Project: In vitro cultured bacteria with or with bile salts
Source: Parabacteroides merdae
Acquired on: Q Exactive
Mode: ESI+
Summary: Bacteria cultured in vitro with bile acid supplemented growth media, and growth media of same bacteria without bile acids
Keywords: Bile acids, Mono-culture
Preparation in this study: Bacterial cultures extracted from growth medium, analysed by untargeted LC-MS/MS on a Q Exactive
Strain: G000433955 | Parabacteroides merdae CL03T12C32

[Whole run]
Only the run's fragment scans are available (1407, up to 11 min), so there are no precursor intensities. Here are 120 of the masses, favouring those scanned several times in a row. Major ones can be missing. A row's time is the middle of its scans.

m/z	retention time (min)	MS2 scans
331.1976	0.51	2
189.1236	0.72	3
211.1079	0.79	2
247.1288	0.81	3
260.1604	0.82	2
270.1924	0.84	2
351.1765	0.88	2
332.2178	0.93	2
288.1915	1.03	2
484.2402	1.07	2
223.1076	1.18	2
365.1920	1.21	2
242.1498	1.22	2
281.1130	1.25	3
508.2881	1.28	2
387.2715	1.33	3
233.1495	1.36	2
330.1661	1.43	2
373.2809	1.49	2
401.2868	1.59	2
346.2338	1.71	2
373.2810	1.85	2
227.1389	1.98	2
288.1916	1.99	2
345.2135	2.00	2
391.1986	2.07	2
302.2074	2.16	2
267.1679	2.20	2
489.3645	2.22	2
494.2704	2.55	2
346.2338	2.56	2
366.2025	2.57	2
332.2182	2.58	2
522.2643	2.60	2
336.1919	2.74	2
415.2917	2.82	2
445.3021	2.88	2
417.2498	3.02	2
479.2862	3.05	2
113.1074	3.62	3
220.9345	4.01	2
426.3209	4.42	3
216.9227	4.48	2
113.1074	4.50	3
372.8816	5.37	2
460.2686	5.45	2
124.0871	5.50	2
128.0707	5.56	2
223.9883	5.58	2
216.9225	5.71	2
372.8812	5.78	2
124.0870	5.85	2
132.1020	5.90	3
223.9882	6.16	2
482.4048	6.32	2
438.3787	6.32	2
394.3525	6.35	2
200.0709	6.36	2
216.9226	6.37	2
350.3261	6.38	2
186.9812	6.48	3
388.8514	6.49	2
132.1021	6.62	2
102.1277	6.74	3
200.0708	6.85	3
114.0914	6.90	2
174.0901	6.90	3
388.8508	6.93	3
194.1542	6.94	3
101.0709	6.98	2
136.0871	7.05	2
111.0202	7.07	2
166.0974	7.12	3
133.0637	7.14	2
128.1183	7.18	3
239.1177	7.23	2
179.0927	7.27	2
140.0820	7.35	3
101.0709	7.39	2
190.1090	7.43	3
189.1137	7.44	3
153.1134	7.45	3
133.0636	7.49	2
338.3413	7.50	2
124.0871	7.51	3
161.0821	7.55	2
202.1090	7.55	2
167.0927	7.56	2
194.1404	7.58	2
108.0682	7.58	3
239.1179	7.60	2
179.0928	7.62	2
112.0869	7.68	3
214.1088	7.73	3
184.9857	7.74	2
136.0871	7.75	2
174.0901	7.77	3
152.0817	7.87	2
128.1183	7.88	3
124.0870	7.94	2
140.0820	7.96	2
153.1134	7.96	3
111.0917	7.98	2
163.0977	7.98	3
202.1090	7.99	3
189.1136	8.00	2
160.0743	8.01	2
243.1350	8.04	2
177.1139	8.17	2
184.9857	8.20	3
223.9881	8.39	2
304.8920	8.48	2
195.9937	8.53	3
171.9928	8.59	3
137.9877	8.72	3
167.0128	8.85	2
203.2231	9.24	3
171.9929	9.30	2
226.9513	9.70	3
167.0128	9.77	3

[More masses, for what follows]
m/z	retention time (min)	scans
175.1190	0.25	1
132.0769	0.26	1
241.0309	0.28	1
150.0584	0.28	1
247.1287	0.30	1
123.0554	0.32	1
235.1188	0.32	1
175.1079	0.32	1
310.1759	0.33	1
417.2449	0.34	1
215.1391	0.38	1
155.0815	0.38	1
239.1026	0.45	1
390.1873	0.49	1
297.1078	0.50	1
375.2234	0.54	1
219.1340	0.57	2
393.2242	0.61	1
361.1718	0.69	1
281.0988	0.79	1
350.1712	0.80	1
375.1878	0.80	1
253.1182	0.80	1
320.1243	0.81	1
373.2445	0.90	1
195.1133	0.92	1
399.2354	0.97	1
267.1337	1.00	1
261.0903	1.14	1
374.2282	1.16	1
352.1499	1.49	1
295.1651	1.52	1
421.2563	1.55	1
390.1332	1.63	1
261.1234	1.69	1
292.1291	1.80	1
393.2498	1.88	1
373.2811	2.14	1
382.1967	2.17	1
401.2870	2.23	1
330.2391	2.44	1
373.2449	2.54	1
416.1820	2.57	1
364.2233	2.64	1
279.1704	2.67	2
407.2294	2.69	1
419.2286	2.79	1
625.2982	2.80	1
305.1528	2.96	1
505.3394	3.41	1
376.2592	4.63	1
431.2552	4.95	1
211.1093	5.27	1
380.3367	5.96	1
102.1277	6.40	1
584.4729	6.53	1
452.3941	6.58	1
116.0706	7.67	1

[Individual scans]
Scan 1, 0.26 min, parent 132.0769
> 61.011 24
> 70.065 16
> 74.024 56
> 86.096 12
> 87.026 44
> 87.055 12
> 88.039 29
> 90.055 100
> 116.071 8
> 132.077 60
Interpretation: Losses from the precursor: CH3NO to 87.055. Tentatively Creatine, CN(CC(=O)O)C(=N)N (C4H9N3O2, [M+H]+). Class: Carboxylic acids and derivatives.
Candidates for C4H9N3O2 [M+H]+, with the chance of each: Creatine, CN(CC(=O)O)C(=N)N (0.61); 2-carbamimidamidopropanoic acid, CC(NC(=N)N)C(=O)O (0.08); none of these (0.31)

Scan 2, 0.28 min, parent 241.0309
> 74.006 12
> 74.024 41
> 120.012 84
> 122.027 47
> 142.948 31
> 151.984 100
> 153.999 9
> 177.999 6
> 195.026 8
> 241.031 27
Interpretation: Level 2: Cystine | C6H12N2O4S2 | [M+H]+ | NC(CSSCC(N)C(=O)O)C(=O)O. Class: Organic acids and derivatives / Carboxylic acids and derivatives.

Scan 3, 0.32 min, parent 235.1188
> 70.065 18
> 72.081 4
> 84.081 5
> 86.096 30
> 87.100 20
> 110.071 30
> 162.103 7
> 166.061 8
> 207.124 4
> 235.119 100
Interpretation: Losses from the precursor: CO to 207.124. [M+H]+ of C11H14N4O2, probably Cyclo(his-pro), O=C1C(Cc2cnc[nH]2)N=C(O)C2CCCN12. Class: Carboxylic acids and derivatives.
Candidates for C11H14N4O2 [M+H]+, with the chance of each: Cyclo(his-pro), O=C1C(Cc2cnc[nH]2)N=C(O)C2CCCN12 (0.76); none of these (0.24)

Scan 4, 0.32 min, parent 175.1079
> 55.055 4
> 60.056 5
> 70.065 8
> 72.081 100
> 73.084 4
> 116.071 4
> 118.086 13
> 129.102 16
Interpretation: Losses from the precursor: CH2O2 to 129.102. Likely Gly-Val, CC(C)C(NC(=O)CN)C(=O)O or a close isomer (C7H14N2O3, [M+H]+). Class: Carboxylic acids and derivatives.

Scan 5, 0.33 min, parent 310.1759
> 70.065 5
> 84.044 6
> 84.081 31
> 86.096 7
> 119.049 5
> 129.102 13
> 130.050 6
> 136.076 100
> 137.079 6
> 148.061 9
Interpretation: Tentatively H-Lys-Tyr-OH, NCCCCC(N)C(=O)NC(Cc1ccc(O)cc1)C(=O)O or a related isomer (C15H23N3O4, [M+H]+). Class: Carboxylic acids and derivatives.
Candidates for C15H23N3O4 [M+H]+, with the chance of each: H-Lys-Tyr-OH, NCCCCC(N)C(=O)NC(Cc1ccc(O)cc1)C(=O)O (0.39); tyrosyllysine, NCCCCC(NC(=O)C(N)Cc1ccc(O)cc1)C(=O)O (0.16); none of these (0.45)

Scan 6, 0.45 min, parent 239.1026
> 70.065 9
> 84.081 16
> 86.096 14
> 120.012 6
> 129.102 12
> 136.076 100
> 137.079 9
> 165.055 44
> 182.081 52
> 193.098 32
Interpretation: Level 2: Gly-Tyr | C11H14N2O4 | [M+H]+ | NCC(=O)NC(Cc1ccc(O)cc1)C(=O)O. (Organic acids and derivatives > Carboxylic acids and derivatives)

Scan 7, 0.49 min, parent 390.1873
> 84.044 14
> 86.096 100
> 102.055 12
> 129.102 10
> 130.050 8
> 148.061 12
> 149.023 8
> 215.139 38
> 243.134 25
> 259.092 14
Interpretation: Tentatively Leu-Glu-Glu, CC(C)CC(N)C(=O)NC(CCC(=O)O)C(=O)NC(CCC(=O)O)C(=O)O or a related isomer (C16H27N3O8, [M+H]+). Class: Polypeptides.
Candidates for C16H27N3O8 [M+H]+, with the chance of each: Leu-Glu-Glu, CC(C)CC(N)C(=O)NC(CCC(=O)O)C(=O)NC(CCC(=O)O)C(=O)O (0.40); Ile-Glu-Glu, CCC(C)C(N)C(=O)NC(CCC(=O)O)C(=O)NC(CCC(=O)O)C(=O)O (0.06); none of these (0.54)

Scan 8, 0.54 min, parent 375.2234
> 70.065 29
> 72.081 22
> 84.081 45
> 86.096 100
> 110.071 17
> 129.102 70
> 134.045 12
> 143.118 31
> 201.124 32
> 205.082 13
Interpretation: Tentatively Leu-Lys-Asp, CC(C)CC(N)C(=O)NC(CCCCN)C(=O)NC(CC(=O)O)C(=O)O or a related isomer (C16H30N4O6, [M+H]+). Class: Polypeptides.

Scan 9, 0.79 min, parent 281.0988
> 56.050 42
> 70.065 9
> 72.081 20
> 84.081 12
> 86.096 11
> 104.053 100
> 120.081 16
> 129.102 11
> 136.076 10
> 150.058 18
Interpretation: Likely H-met-met-oh, CSCCC(N)C(=O)NC(CCSC)C(=O)O or a close isomer (C10H20N2O3S2, [M+H]+). Class: Carboxylic acids and derivatives.

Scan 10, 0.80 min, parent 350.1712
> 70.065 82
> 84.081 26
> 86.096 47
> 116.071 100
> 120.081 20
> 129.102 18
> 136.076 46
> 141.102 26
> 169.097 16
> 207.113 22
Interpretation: Tentatively Ala-Tyr-Pro, CC(N)C(=O)NC(Cc1ccc(O)cc1)C(=O)N1CCCC1C(=O)O or a related isomer (C17H23N3O5, [M+H]+).
Candidates for C17H23N3O5 [M+H]+, with the chance of each: Ala-Tyr-Pro, CC(N)C(=O)NC(Cc1ccc(O)cc1)C(=O)N1CCCC1C(=O)O (0.11); Tyr-Ala-Pro, CC(NC(=O)C(N)Cc1ccc(O)cc1)C(=O)N1CCCC1C(=O)O (0.09); none of these (0.80)

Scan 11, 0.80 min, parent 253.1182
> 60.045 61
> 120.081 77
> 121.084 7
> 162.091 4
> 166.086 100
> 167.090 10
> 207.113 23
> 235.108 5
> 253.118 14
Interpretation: C12H16N2O4, seen as [M+H]+. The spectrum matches Ser-phe, NC(CO)C(=O)NC(Cc1ccccc1)C(=O)O (MSI level 2). Compound class: Carboxylic acids and derivatives.

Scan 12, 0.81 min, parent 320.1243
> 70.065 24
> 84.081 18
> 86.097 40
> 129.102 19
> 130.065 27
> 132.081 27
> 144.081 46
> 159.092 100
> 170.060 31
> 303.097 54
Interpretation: Losses from the precursor: NH3 to 303.097. Likely Tryptophyl-Aspartate, NC(Cc1c[nH]c2ccccc12)C(=O)NC(CC(=O)O)C(=O)O or a close isomer (C15H17N3O5, [M+H]+). Class: Carboxylic acids and derivatives.

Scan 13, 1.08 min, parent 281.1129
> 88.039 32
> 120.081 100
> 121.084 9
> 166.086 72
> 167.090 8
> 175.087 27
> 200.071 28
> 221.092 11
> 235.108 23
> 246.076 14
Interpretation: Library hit: Asp-Phe; C13H16N2O5; [M+H]+; NC(CC(=O)O)C(O)=NC(Cc1ccccc1)C(=O)O. Class: Organic acids and derivatives / Carboxylic acids and derivatives.

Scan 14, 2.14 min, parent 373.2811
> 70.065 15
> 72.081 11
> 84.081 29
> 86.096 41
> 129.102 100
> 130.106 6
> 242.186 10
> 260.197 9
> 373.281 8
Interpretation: Tentatively Lys-Ile-Leu, CCC(C)C(NC(=O)C(N)CCCCN)C(=O)NC(CC(C)C)C(=O)O or a related isomer (C18H36N4O4, [M+H]+). Class: Polypeptides.

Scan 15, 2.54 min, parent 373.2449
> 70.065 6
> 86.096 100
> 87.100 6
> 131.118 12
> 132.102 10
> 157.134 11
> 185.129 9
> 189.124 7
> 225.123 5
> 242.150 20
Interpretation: Tentatively Gln-Leu-Ile, CCC(C)C(NC(=O)C(CC(C)C)NC(=O)C(N)CCC(N)=O)C(=O)O or a related isomer (C17H32N4O5, [M+H]+). Class: Carboxylic acids and derivatives.

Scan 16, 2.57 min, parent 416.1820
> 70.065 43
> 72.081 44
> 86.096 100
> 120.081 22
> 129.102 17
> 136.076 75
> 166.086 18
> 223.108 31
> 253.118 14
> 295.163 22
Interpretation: Tentatively Tyr-Ser-Phe, NC(Cc1ccc(O)cc1)C(=O)NC(CO)C(=O)NC(Cc1ccccc1)C(=O)O or a related isomer (C21H25N3O6, [M+H]+).
Candidates for C21H25N3O6 [M+H]+, with the chance of each: Tyr-Ser-Phe, NC(Cc1ccc(O)cc1)C(=O)NC(CO)C(=O)NC(Cc1ccccc1)C(=O)O (0.23); Ser-Tyr-Phe, NC(CO)C(=O)NC(Cc1ccc(O)cc1)C(=O)NC(Cc1ccccc1)C(=O)O (0.05); none of these (0.72)

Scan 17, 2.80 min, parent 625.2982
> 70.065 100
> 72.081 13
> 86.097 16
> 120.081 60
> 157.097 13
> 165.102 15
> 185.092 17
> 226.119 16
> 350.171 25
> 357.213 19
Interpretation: Tentatively NC(=O)CCC(NC(=O)C(N)Cc1ccccc1)C(=O)N1CCCC1C(=O)NC(CO)C(=O)NC(Cc1ccccc1)C(=O)O or a related isomer (C31H40N6O8, [M+H]+). Class: Carboxylic acids and derivatives.

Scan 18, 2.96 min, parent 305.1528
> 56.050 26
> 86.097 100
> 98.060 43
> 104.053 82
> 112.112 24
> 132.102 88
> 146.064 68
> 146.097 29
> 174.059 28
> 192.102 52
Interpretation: Tentatively N-acetyl-methionyl-leucine, CSCCC(NC(C)=O)C(=O)NC(CC(C)C)C(=O)O or a related isomer (C13H24N2O4S, [M+H]+). Class: Carboxylic acids and derivatives.
Candidates for C13H24N2O4S [M+H]+, with the chance of each: N-acetyl-methionyl-leucine, CSCCC(NC(C)=O)C(=O)NC(CC(C)C)C(=O)O (0.30); N-acetyl-methionyl-isoleucine, CCC(C)C(NC(=O)C(CCSC)NC(C)=O)C(=O)O (0.16); none of these (0.54)

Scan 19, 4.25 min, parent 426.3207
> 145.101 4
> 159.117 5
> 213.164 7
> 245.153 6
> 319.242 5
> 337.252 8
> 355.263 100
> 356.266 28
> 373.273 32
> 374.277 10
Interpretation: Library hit: cholic acid; C24H40O5; [M+NH4]+; CC(CCC(=O)O)C1CCC2C3C(O)CC4CC(O)CCC4(C)C3CC(O)C12C. Class: Steroids and steroid derivatives.

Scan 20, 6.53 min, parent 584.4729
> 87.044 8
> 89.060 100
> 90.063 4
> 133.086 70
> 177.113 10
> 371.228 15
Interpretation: Tentatively CCCCCCCCCCCCCCOCCOCCOCCOCCOCCOCCOCCOCCO or a related isomer (C30H62O9, [M+NH4]+). Class: Organooxygen compounds.

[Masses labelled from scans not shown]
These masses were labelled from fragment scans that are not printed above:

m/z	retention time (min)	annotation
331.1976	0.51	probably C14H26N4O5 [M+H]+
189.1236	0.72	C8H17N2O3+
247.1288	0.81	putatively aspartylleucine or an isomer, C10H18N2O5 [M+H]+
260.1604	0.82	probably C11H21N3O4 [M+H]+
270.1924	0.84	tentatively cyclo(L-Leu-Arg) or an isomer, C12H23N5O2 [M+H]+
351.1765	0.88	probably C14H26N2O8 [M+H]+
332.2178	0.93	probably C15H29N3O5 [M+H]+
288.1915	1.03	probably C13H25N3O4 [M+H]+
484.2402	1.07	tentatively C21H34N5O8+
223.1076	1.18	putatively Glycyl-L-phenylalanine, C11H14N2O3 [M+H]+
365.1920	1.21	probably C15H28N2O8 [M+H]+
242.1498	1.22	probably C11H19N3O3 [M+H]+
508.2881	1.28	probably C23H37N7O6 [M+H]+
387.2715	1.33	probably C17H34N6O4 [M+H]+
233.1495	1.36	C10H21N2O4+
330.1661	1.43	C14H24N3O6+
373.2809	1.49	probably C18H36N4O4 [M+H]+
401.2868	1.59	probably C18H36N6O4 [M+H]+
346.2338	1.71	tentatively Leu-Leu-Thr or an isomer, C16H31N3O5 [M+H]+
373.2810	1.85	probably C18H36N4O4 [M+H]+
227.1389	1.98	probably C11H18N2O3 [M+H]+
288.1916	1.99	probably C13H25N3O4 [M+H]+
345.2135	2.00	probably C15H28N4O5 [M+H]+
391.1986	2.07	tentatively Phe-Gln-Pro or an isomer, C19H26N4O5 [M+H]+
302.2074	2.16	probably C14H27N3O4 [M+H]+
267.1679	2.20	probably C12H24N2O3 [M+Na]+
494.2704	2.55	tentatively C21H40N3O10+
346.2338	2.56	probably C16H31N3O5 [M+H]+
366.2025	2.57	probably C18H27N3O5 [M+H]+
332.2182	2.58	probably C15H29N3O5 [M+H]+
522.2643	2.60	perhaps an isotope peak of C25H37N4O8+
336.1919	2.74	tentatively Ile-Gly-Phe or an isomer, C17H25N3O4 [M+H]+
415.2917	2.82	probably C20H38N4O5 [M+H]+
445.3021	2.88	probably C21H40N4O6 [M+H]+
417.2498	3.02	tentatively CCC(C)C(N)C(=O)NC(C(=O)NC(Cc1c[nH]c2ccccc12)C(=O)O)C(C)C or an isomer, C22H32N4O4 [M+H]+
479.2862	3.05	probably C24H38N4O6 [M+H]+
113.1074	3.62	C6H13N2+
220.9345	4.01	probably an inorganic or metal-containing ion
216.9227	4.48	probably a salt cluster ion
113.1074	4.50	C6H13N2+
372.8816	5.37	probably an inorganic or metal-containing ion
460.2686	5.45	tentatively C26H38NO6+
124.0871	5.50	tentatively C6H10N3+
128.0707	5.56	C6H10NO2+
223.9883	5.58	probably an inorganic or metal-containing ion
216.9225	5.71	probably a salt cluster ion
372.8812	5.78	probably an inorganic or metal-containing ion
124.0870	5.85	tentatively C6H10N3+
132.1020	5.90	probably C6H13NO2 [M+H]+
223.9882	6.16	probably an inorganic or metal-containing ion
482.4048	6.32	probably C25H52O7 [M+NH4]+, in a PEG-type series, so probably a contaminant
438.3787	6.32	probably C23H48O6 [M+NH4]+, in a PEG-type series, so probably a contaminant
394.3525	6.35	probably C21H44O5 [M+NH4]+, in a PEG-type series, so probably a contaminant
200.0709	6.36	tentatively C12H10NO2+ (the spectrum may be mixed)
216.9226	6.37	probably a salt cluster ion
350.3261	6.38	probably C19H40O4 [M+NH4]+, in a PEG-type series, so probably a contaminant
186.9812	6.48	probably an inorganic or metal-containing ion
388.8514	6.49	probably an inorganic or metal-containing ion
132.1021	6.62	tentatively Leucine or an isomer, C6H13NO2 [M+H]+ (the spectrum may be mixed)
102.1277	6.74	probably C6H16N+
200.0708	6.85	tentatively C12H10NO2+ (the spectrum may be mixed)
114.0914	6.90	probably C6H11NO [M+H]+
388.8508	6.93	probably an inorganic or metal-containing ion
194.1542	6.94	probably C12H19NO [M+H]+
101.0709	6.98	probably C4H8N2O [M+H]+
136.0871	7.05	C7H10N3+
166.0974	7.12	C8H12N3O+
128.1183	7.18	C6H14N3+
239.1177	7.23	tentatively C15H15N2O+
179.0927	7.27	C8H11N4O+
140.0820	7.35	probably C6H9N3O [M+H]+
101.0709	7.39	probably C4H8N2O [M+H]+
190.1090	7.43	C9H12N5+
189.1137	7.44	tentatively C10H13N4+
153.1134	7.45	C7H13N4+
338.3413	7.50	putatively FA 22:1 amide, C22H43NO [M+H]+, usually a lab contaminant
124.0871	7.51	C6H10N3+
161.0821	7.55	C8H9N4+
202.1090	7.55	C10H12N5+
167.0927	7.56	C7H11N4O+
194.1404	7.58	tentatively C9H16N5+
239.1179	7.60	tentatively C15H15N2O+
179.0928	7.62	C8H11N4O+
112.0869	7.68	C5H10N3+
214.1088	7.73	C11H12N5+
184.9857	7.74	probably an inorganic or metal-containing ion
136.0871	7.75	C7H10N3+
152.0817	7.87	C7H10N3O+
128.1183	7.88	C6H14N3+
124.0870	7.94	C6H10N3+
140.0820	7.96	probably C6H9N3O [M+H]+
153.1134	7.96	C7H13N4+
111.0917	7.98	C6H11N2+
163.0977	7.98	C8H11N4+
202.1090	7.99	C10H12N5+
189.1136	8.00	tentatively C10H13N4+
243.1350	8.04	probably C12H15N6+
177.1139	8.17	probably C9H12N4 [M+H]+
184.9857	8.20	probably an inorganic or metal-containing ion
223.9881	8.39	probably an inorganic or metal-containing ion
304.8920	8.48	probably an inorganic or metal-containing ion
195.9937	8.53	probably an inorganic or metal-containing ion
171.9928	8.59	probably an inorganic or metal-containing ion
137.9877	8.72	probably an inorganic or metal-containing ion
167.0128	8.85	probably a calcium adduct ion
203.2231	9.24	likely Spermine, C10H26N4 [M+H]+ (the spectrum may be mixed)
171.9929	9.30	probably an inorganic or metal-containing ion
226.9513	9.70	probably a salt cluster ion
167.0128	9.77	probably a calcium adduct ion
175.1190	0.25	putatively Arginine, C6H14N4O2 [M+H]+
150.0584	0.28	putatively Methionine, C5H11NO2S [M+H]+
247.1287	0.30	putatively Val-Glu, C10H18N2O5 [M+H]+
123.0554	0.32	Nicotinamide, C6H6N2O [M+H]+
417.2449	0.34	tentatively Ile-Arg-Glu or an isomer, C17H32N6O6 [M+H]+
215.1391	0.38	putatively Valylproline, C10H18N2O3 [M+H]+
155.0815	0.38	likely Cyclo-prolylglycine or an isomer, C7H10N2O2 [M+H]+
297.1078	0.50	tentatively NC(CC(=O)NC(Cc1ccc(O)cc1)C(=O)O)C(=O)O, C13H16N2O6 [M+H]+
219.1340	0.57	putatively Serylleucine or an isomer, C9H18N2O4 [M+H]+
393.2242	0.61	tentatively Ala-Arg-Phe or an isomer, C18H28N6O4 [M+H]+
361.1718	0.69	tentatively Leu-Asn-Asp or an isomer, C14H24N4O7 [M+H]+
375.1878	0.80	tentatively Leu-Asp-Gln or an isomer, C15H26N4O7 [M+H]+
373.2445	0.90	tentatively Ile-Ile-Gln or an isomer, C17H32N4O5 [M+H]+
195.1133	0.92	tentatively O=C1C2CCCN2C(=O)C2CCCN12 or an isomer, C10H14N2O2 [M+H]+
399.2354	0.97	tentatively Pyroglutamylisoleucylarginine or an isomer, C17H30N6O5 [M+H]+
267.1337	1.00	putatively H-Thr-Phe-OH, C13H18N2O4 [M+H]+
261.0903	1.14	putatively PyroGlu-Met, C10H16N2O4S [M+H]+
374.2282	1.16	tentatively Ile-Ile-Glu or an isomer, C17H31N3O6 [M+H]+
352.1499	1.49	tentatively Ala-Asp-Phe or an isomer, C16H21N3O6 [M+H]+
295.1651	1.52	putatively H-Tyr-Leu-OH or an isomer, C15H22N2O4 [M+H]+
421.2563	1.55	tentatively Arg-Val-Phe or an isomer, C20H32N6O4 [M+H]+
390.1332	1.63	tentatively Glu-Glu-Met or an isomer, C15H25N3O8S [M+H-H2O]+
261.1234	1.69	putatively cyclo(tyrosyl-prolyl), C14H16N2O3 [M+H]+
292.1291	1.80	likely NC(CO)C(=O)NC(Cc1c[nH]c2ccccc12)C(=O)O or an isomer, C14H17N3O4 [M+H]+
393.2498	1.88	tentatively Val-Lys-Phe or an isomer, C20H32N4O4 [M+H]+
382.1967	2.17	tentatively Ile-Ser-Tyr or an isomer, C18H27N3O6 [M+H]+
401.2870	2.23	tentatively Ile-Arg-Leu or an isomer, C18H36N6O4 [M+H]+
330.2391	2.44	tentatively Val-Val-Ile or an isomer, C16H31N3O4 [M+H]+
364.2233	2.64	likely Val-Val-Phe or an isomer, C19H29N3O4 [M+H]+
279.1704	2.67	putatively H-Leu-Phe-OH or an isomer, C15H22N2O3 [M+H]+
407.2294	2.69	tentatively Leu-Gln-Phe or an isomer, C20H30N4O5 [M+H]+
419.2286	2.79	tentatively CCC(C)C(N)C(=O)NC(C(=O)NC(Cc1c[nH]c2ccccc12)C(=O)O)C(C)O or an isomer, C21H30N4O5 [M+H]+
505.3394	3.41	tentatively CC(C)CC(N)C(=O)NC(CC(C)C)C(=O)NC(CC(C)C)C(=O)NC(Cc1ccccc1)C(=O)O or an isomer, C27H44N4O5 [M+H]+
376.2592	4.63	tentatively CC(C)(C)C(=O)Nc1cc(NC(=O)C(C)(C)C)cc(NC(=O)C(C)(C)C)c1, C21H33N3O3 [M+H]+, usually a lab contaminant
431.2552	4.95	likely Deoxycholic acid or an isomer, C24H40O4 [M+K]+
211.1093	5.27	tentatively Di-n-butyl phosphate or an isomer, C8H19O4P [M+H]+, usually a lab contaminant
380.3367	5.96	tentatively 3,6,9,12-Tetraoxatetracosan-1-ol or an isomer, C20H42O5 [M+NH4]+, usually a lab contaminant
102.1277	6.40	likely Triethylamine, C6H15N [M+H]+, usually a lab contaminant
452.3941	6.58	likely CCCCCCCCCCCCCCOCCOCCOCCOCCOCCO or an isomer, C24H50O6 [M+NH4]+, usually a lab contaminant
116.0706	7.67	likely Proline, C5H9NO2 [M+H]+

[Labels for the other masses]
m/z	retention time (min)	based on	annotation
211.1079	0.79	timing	probably [M+H-2H2O]+ of the molecule that gives 247.1288 (putatively aspartylleucine or an isomer)
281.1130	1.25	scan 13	putatively Asp-Phe, C13H16N2O5 [M+H]+
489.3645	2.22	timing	probably [2M+H]+ of the molecule that gives 267.1679 (C12H24N2O3)
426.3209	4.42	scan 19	putatively cholic acid, C24H40O5 [M+NH4]+
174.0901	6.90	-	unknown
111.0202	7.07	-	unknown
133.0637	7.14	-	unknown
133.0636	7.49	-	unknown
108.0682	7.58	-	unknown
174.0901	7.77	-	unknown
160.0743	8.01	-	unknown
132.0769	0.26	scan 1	tentatively Creatine, C4H9N3O2 [M+H]+
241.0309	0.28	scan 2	putatively Cystine, C6H12N2O4S2 [M+H]+
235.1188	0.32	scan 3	likely Cyclo(his-pro), C11H14N4O2 [M+H]+
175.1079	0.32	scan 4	likely Gly-Val or an isomer, C7H14N2O3 [M+H]+
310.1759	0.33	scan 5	tentatively H-Lys-Tyr-OH or an isomer, C15H23N3O4 [M+H]+
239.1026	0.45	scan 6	putatively Gly-Tyr, C11H14N2O4 [M+H]+
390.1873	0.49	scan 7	tentatively Leu-Glu-Glu or an isomer, C16H27N3O8 [M+H]+
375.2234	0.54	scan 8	tentatively Leu-Lys-Asp or an isomer, C16H30N4O6 [M+H]+
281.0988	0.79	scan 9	likely H-met-met-oh or an isomer, C10H20N2O3S2 [M+H]+
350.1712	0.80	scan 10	tentatively Ala-Tyr-Pro or an isomer, C17H23N3O5 [M+H]+
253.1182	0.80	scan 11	putatively Ser-phe, C12H16N2O4 [M+H]+
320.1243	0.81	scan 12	likely Tryptophyl-Aspartate or an isomer, C15H17N3O5 [M+H]+
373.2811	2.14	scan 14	tentatively Lys-Ile-Leu or an isomer, C18H36N4O4 [M+H]+
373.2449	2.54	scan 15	tentatively Gln-Leu-Ile or an isomer, C17H32N4O5 [M+H]+
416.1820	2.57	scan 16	tentatively Tyr-Ser-Phe or an isomer, C21H25N3O6 [M+H]+
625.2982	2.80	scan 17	tentatively NC(=O)CCC(NC(=O)C(N)Cc1ccccc1)C(=O)N1CCCC1C(=O)NC(CO)C(=O)NC(Cc1ccccc1)C(=O)O or an isomer, C31H40N6O8 [M+H]+
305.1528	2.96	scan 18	tentatively N-acetyl-methionyl-leucine or an isomer, C13H24N2O4S [M+H]+
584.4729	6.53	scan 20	tentatively CCCCCCCCCCCCCCOCCOCCOCCOCCOCCOCCOCCOCCO or an isomer, C30H62O9 [M+NH4]+, usually a lab contaminant

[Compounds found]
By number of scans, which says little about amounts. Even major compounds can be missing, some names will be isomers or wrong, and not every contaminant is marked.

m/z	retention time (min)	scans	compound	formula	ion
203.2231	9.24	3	likely Spermine (the spectrum may be mixed)	C10H26N4	[M+H]+
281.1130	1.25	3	putatively Asp-Phe	C13H16N2O5	[M+H]+
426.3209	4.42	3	putatively cholic acid	C24H40O5	[M+NH4]+
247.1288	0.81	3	putatively aspartylleucine or an isomer	C10H18N2O5	[M+H]+
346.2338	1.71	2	tentatively Leu-Leu-Thr or an isomer	C16H31N3O5	[M+H]+
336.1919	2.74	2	tentatively Ile-Gly-Phe or an isomer	C17H25N3O4	[M+H]+
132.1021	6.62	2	tentatively Leucine or an isomer (the spectrum may be mixed)	C6H13NO2	[M+H]+
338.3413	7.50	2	putatively FA 22:1 amide, usually a lab contaminant	C22H43NO	[M+H]+
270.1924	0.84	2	tentatively cyclo(L-Leu-Arg) or an isomer	C12H23N5O2	[M+H]+
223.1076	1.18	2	putatively Glycyl-L-phenylalanine	C11H14N2O3	[M+H]+
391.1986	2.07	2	tentatively Phe-Gln-Pro or an isomer	C19H26N4O5	[M+H]+
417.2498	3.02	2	tentatively CCC(C)C(N)C(=O)NC(C(=O)NC(Cc1c[nH]c2ccccc12)C(=O)O)C(C)C or an isomer	C22H32N4O4	[M+H]+
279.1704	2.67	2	putatively H-Leu-Phe-OH or an isomer	C15H22N2O3	[M+H]+
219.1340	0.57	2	putatively Serylleucine or an isomer	C9H18N2O4	[M+H]+
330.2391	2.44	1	tentatively Val-Val-Ile or an isomer	C16H31N3O4	[M+H]+
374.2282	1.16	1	tentatively Ile-Ile-Glu or an isomer	C17H31N3O6	[M+H]+
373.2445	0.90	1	tentatively Ile-Ile-Gln or an isomer	C17H32N4O5	[M+H]+
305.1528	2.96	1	tentatively N-acetyl-methionyl-leucine or an isomer	C13H24N2O4S	[M+H]+
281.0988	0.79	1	likely H-met-met-oh or an isomer	C10H20N2O3S2	[M+H]+
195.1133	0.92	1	tentatively O=C1C2CCCN2C(=O)C2CCCN12 or an isomer	C10H14N2O2	[M+H]+
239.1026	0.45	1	putatively Gly-Tyr	C11H14N2O4	[M+H]+
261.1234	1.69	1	putatively cyclo(tyrosyl-prolyl)	C14H16N2O3	[M+H]+
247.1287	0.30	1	putatively Val-Glu	C10H18N2O5	[M+H]+
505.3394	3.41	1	tentatively CC(C)CC(N)C(=O)NC(CC(C)C)C(=O)NC(CC(C)C)C(=O)NC(Cc1ccccc1)C(=O)O or an isomer	C27H44N4O5	[M+H]+
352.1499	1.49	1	tentatively Ala-Asp-Phe or an isomer	C16H21N3O6	[M+H]+
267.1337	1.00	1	putatively H-Thr-Phe-OH	C13H18N2O4	[M+H]+
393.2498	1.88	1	tentatively Val-Lys-Phe or an isomer	C20H32N4O4	[M+H]+
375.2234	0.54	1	tentatively Leu-Lys-Asp or an isomer	C16H30N4O6	[M+H]+
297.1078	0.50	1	tentatively NC(CC(=O)NC(Cc1ccc(O)cc1)C(=O)O)C(=O)O	C13H16N2O6	[M+H]+
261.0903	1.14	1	putatively PyroGlu-Met	C10H16N2O4S	[M+H]+
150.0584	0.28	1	putatively Methionine	C5H11NO2S	[M+H]+
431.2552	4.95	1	likely Deoxycholic acid or an isomer	C24H40O4	[M+K]+
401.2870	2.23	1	tentatively Ile-Arg-Leu or an isomer	C18H36N6O4	[M+H]+
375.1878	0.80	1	tentatively Leu-Asp-Gln or an isomer	C15H26N4O7	[M+H]+
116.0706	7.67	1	likely Proline	C5H9NO2	[M+H]+
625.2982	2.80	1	tentatively NC(=O)CCC(NC(=O)C(N)Cc1ccccc1)C(=O)N1CCCC1C(=O)NC(CO)C(=O)NC(Cc1ccccc1)C(=O)O or an isomer	C31H40N6O8	[M+H]+
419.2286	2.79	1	tentatively CCC(C)C(N)C(=O)NC(C(=O)NC(Cc1c[nH]c2ccccc12)C(=O)O)C(C)O or an isomer	C21H30N4O5	[M+H]+
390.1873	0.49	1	tentatively Leu-Glu-Glu or an isomer	C16H27N3O8	[M+H]+
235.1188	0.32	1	likely Cyclo(his-pro)	C11H14N4O2	[M+H]+
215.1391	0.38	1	putatively Valylproline	C10H18N2O3	[M+H]+
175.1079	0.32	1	likely Gly-Val or an isomer	C7H14N2O3	[M+H]+
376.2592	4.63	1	tentatively CC(C)(C)C(=O)Nc1cc(NC(=O)C(C)(C)C)cc(NC(=O)C(C)(C)C)c1, usually a lab contaminant	C21H33N3O3	[M+H]+
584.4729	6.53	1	tentatively CCCCCCCCCCCCCCOCCOCCOCCOCCOCCOCCOCCOCCO or an isomer, usually a lab contaminant	C30H62O9	[M+NH4]+
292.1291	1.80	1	likely NC(CO)C(=O)NC(Cc1c[nH]c2ccccc12)C(=O)O or an isomer	C14H17N3O4	[M+H]+
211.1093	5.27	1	tentatively Di-n-butyl phosphate or an isomer, usually a lab contaminant	C8H19O4P	[M+H]+
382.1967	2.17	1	tentatively Ile-Ser-Tyr or an isomer	C18H27N3O6	[M+H]+
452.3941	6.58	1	likely CCCCCCCCCCCCCCOCCOCCOCCOCCOCCO or an isomer, usually a lab contaminant	C24H50O6	[M+NH4]+
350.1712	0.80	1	tentatively Ala-Tyr-Pro or an isomer	C17H23N3O5	[M+H]+
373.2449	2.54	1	tentatively Gln-Leu-Ile or an isomer	C17H32N4O5	[M+H]+
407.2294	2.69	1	tentatively Leu-Gln-Phe or an isomer	C20H30N4O5	[M+H]+
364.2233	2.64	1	likely Val-Val-Phe or an isomer	C19H29N3O4	[M+H]+
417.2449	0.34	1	tentatively Ile-Arg-Glu or an isomer	C17H32N6O6	[M+H]+
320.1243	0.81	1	likely Tryptophyl-Aspartate or an isomer	C15H17N3O5	[M+H]+
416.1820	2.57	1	tentatively Tyr-Ser-Phe or an isomer	C21H25N3O6	[M+H]+
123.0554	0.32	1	Nicotinamide	C6H6N2O	[M+H]+
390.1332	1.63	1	tentatively Glu-Glu-Met or an isomer	C15H25N3O8S	[M+H-H2O]+
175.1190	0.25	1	putatively Arginine	C6H14N4O2	[M+H]+
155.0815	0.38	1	likely Cyclo-prolylglycine or an isomer	C7H10N2O2	[M+H]+
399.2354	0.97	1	tentatively Pyroglutamylisoleucylarginine or an isomer	C17H30N6O5	[M+H]+
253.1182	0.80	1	putatively Ser-phe	C12H16N2O4	[M+H]+
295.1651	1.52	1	putatively H-Tyr-Leu-OH or an isomer	C15H22N2O4	[M+H]+
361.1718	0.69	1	tentatively Leu-Asn-Asp or an isomer	C14H24N4O7	[M+H]+
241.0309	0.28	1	putatively Cystine	C6H12N2O4S2	[M+H]+
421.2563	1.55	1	tentatively Arg-Val-Phe or an isomer	C20H32N6O4	[M+H]+
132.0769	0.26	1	tentatively Creatine	C4H9N3O2	[M+H]+
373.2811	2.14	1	tentatively Lys-Ile-Leu or an isomer	C18H36N4O4	[M+H]+
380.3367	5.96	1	tentatively 3,6,9,12-Tetraoxatetracosan-1-ol or an isomer, usually a lab contaminant	C20H42O5	[M+NH4]+
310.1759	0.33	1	tentatively H-Lys-Tyr-OH or an isomer	C15H23N3O4	[M+H]+
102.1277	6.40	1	likely Triethylamine, usually a lab contaminant	C6H15N	[M+H]+
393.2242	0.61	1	tentatively Ala-Arg-Phe or an isomer	C18H28N6O4	[M+H]+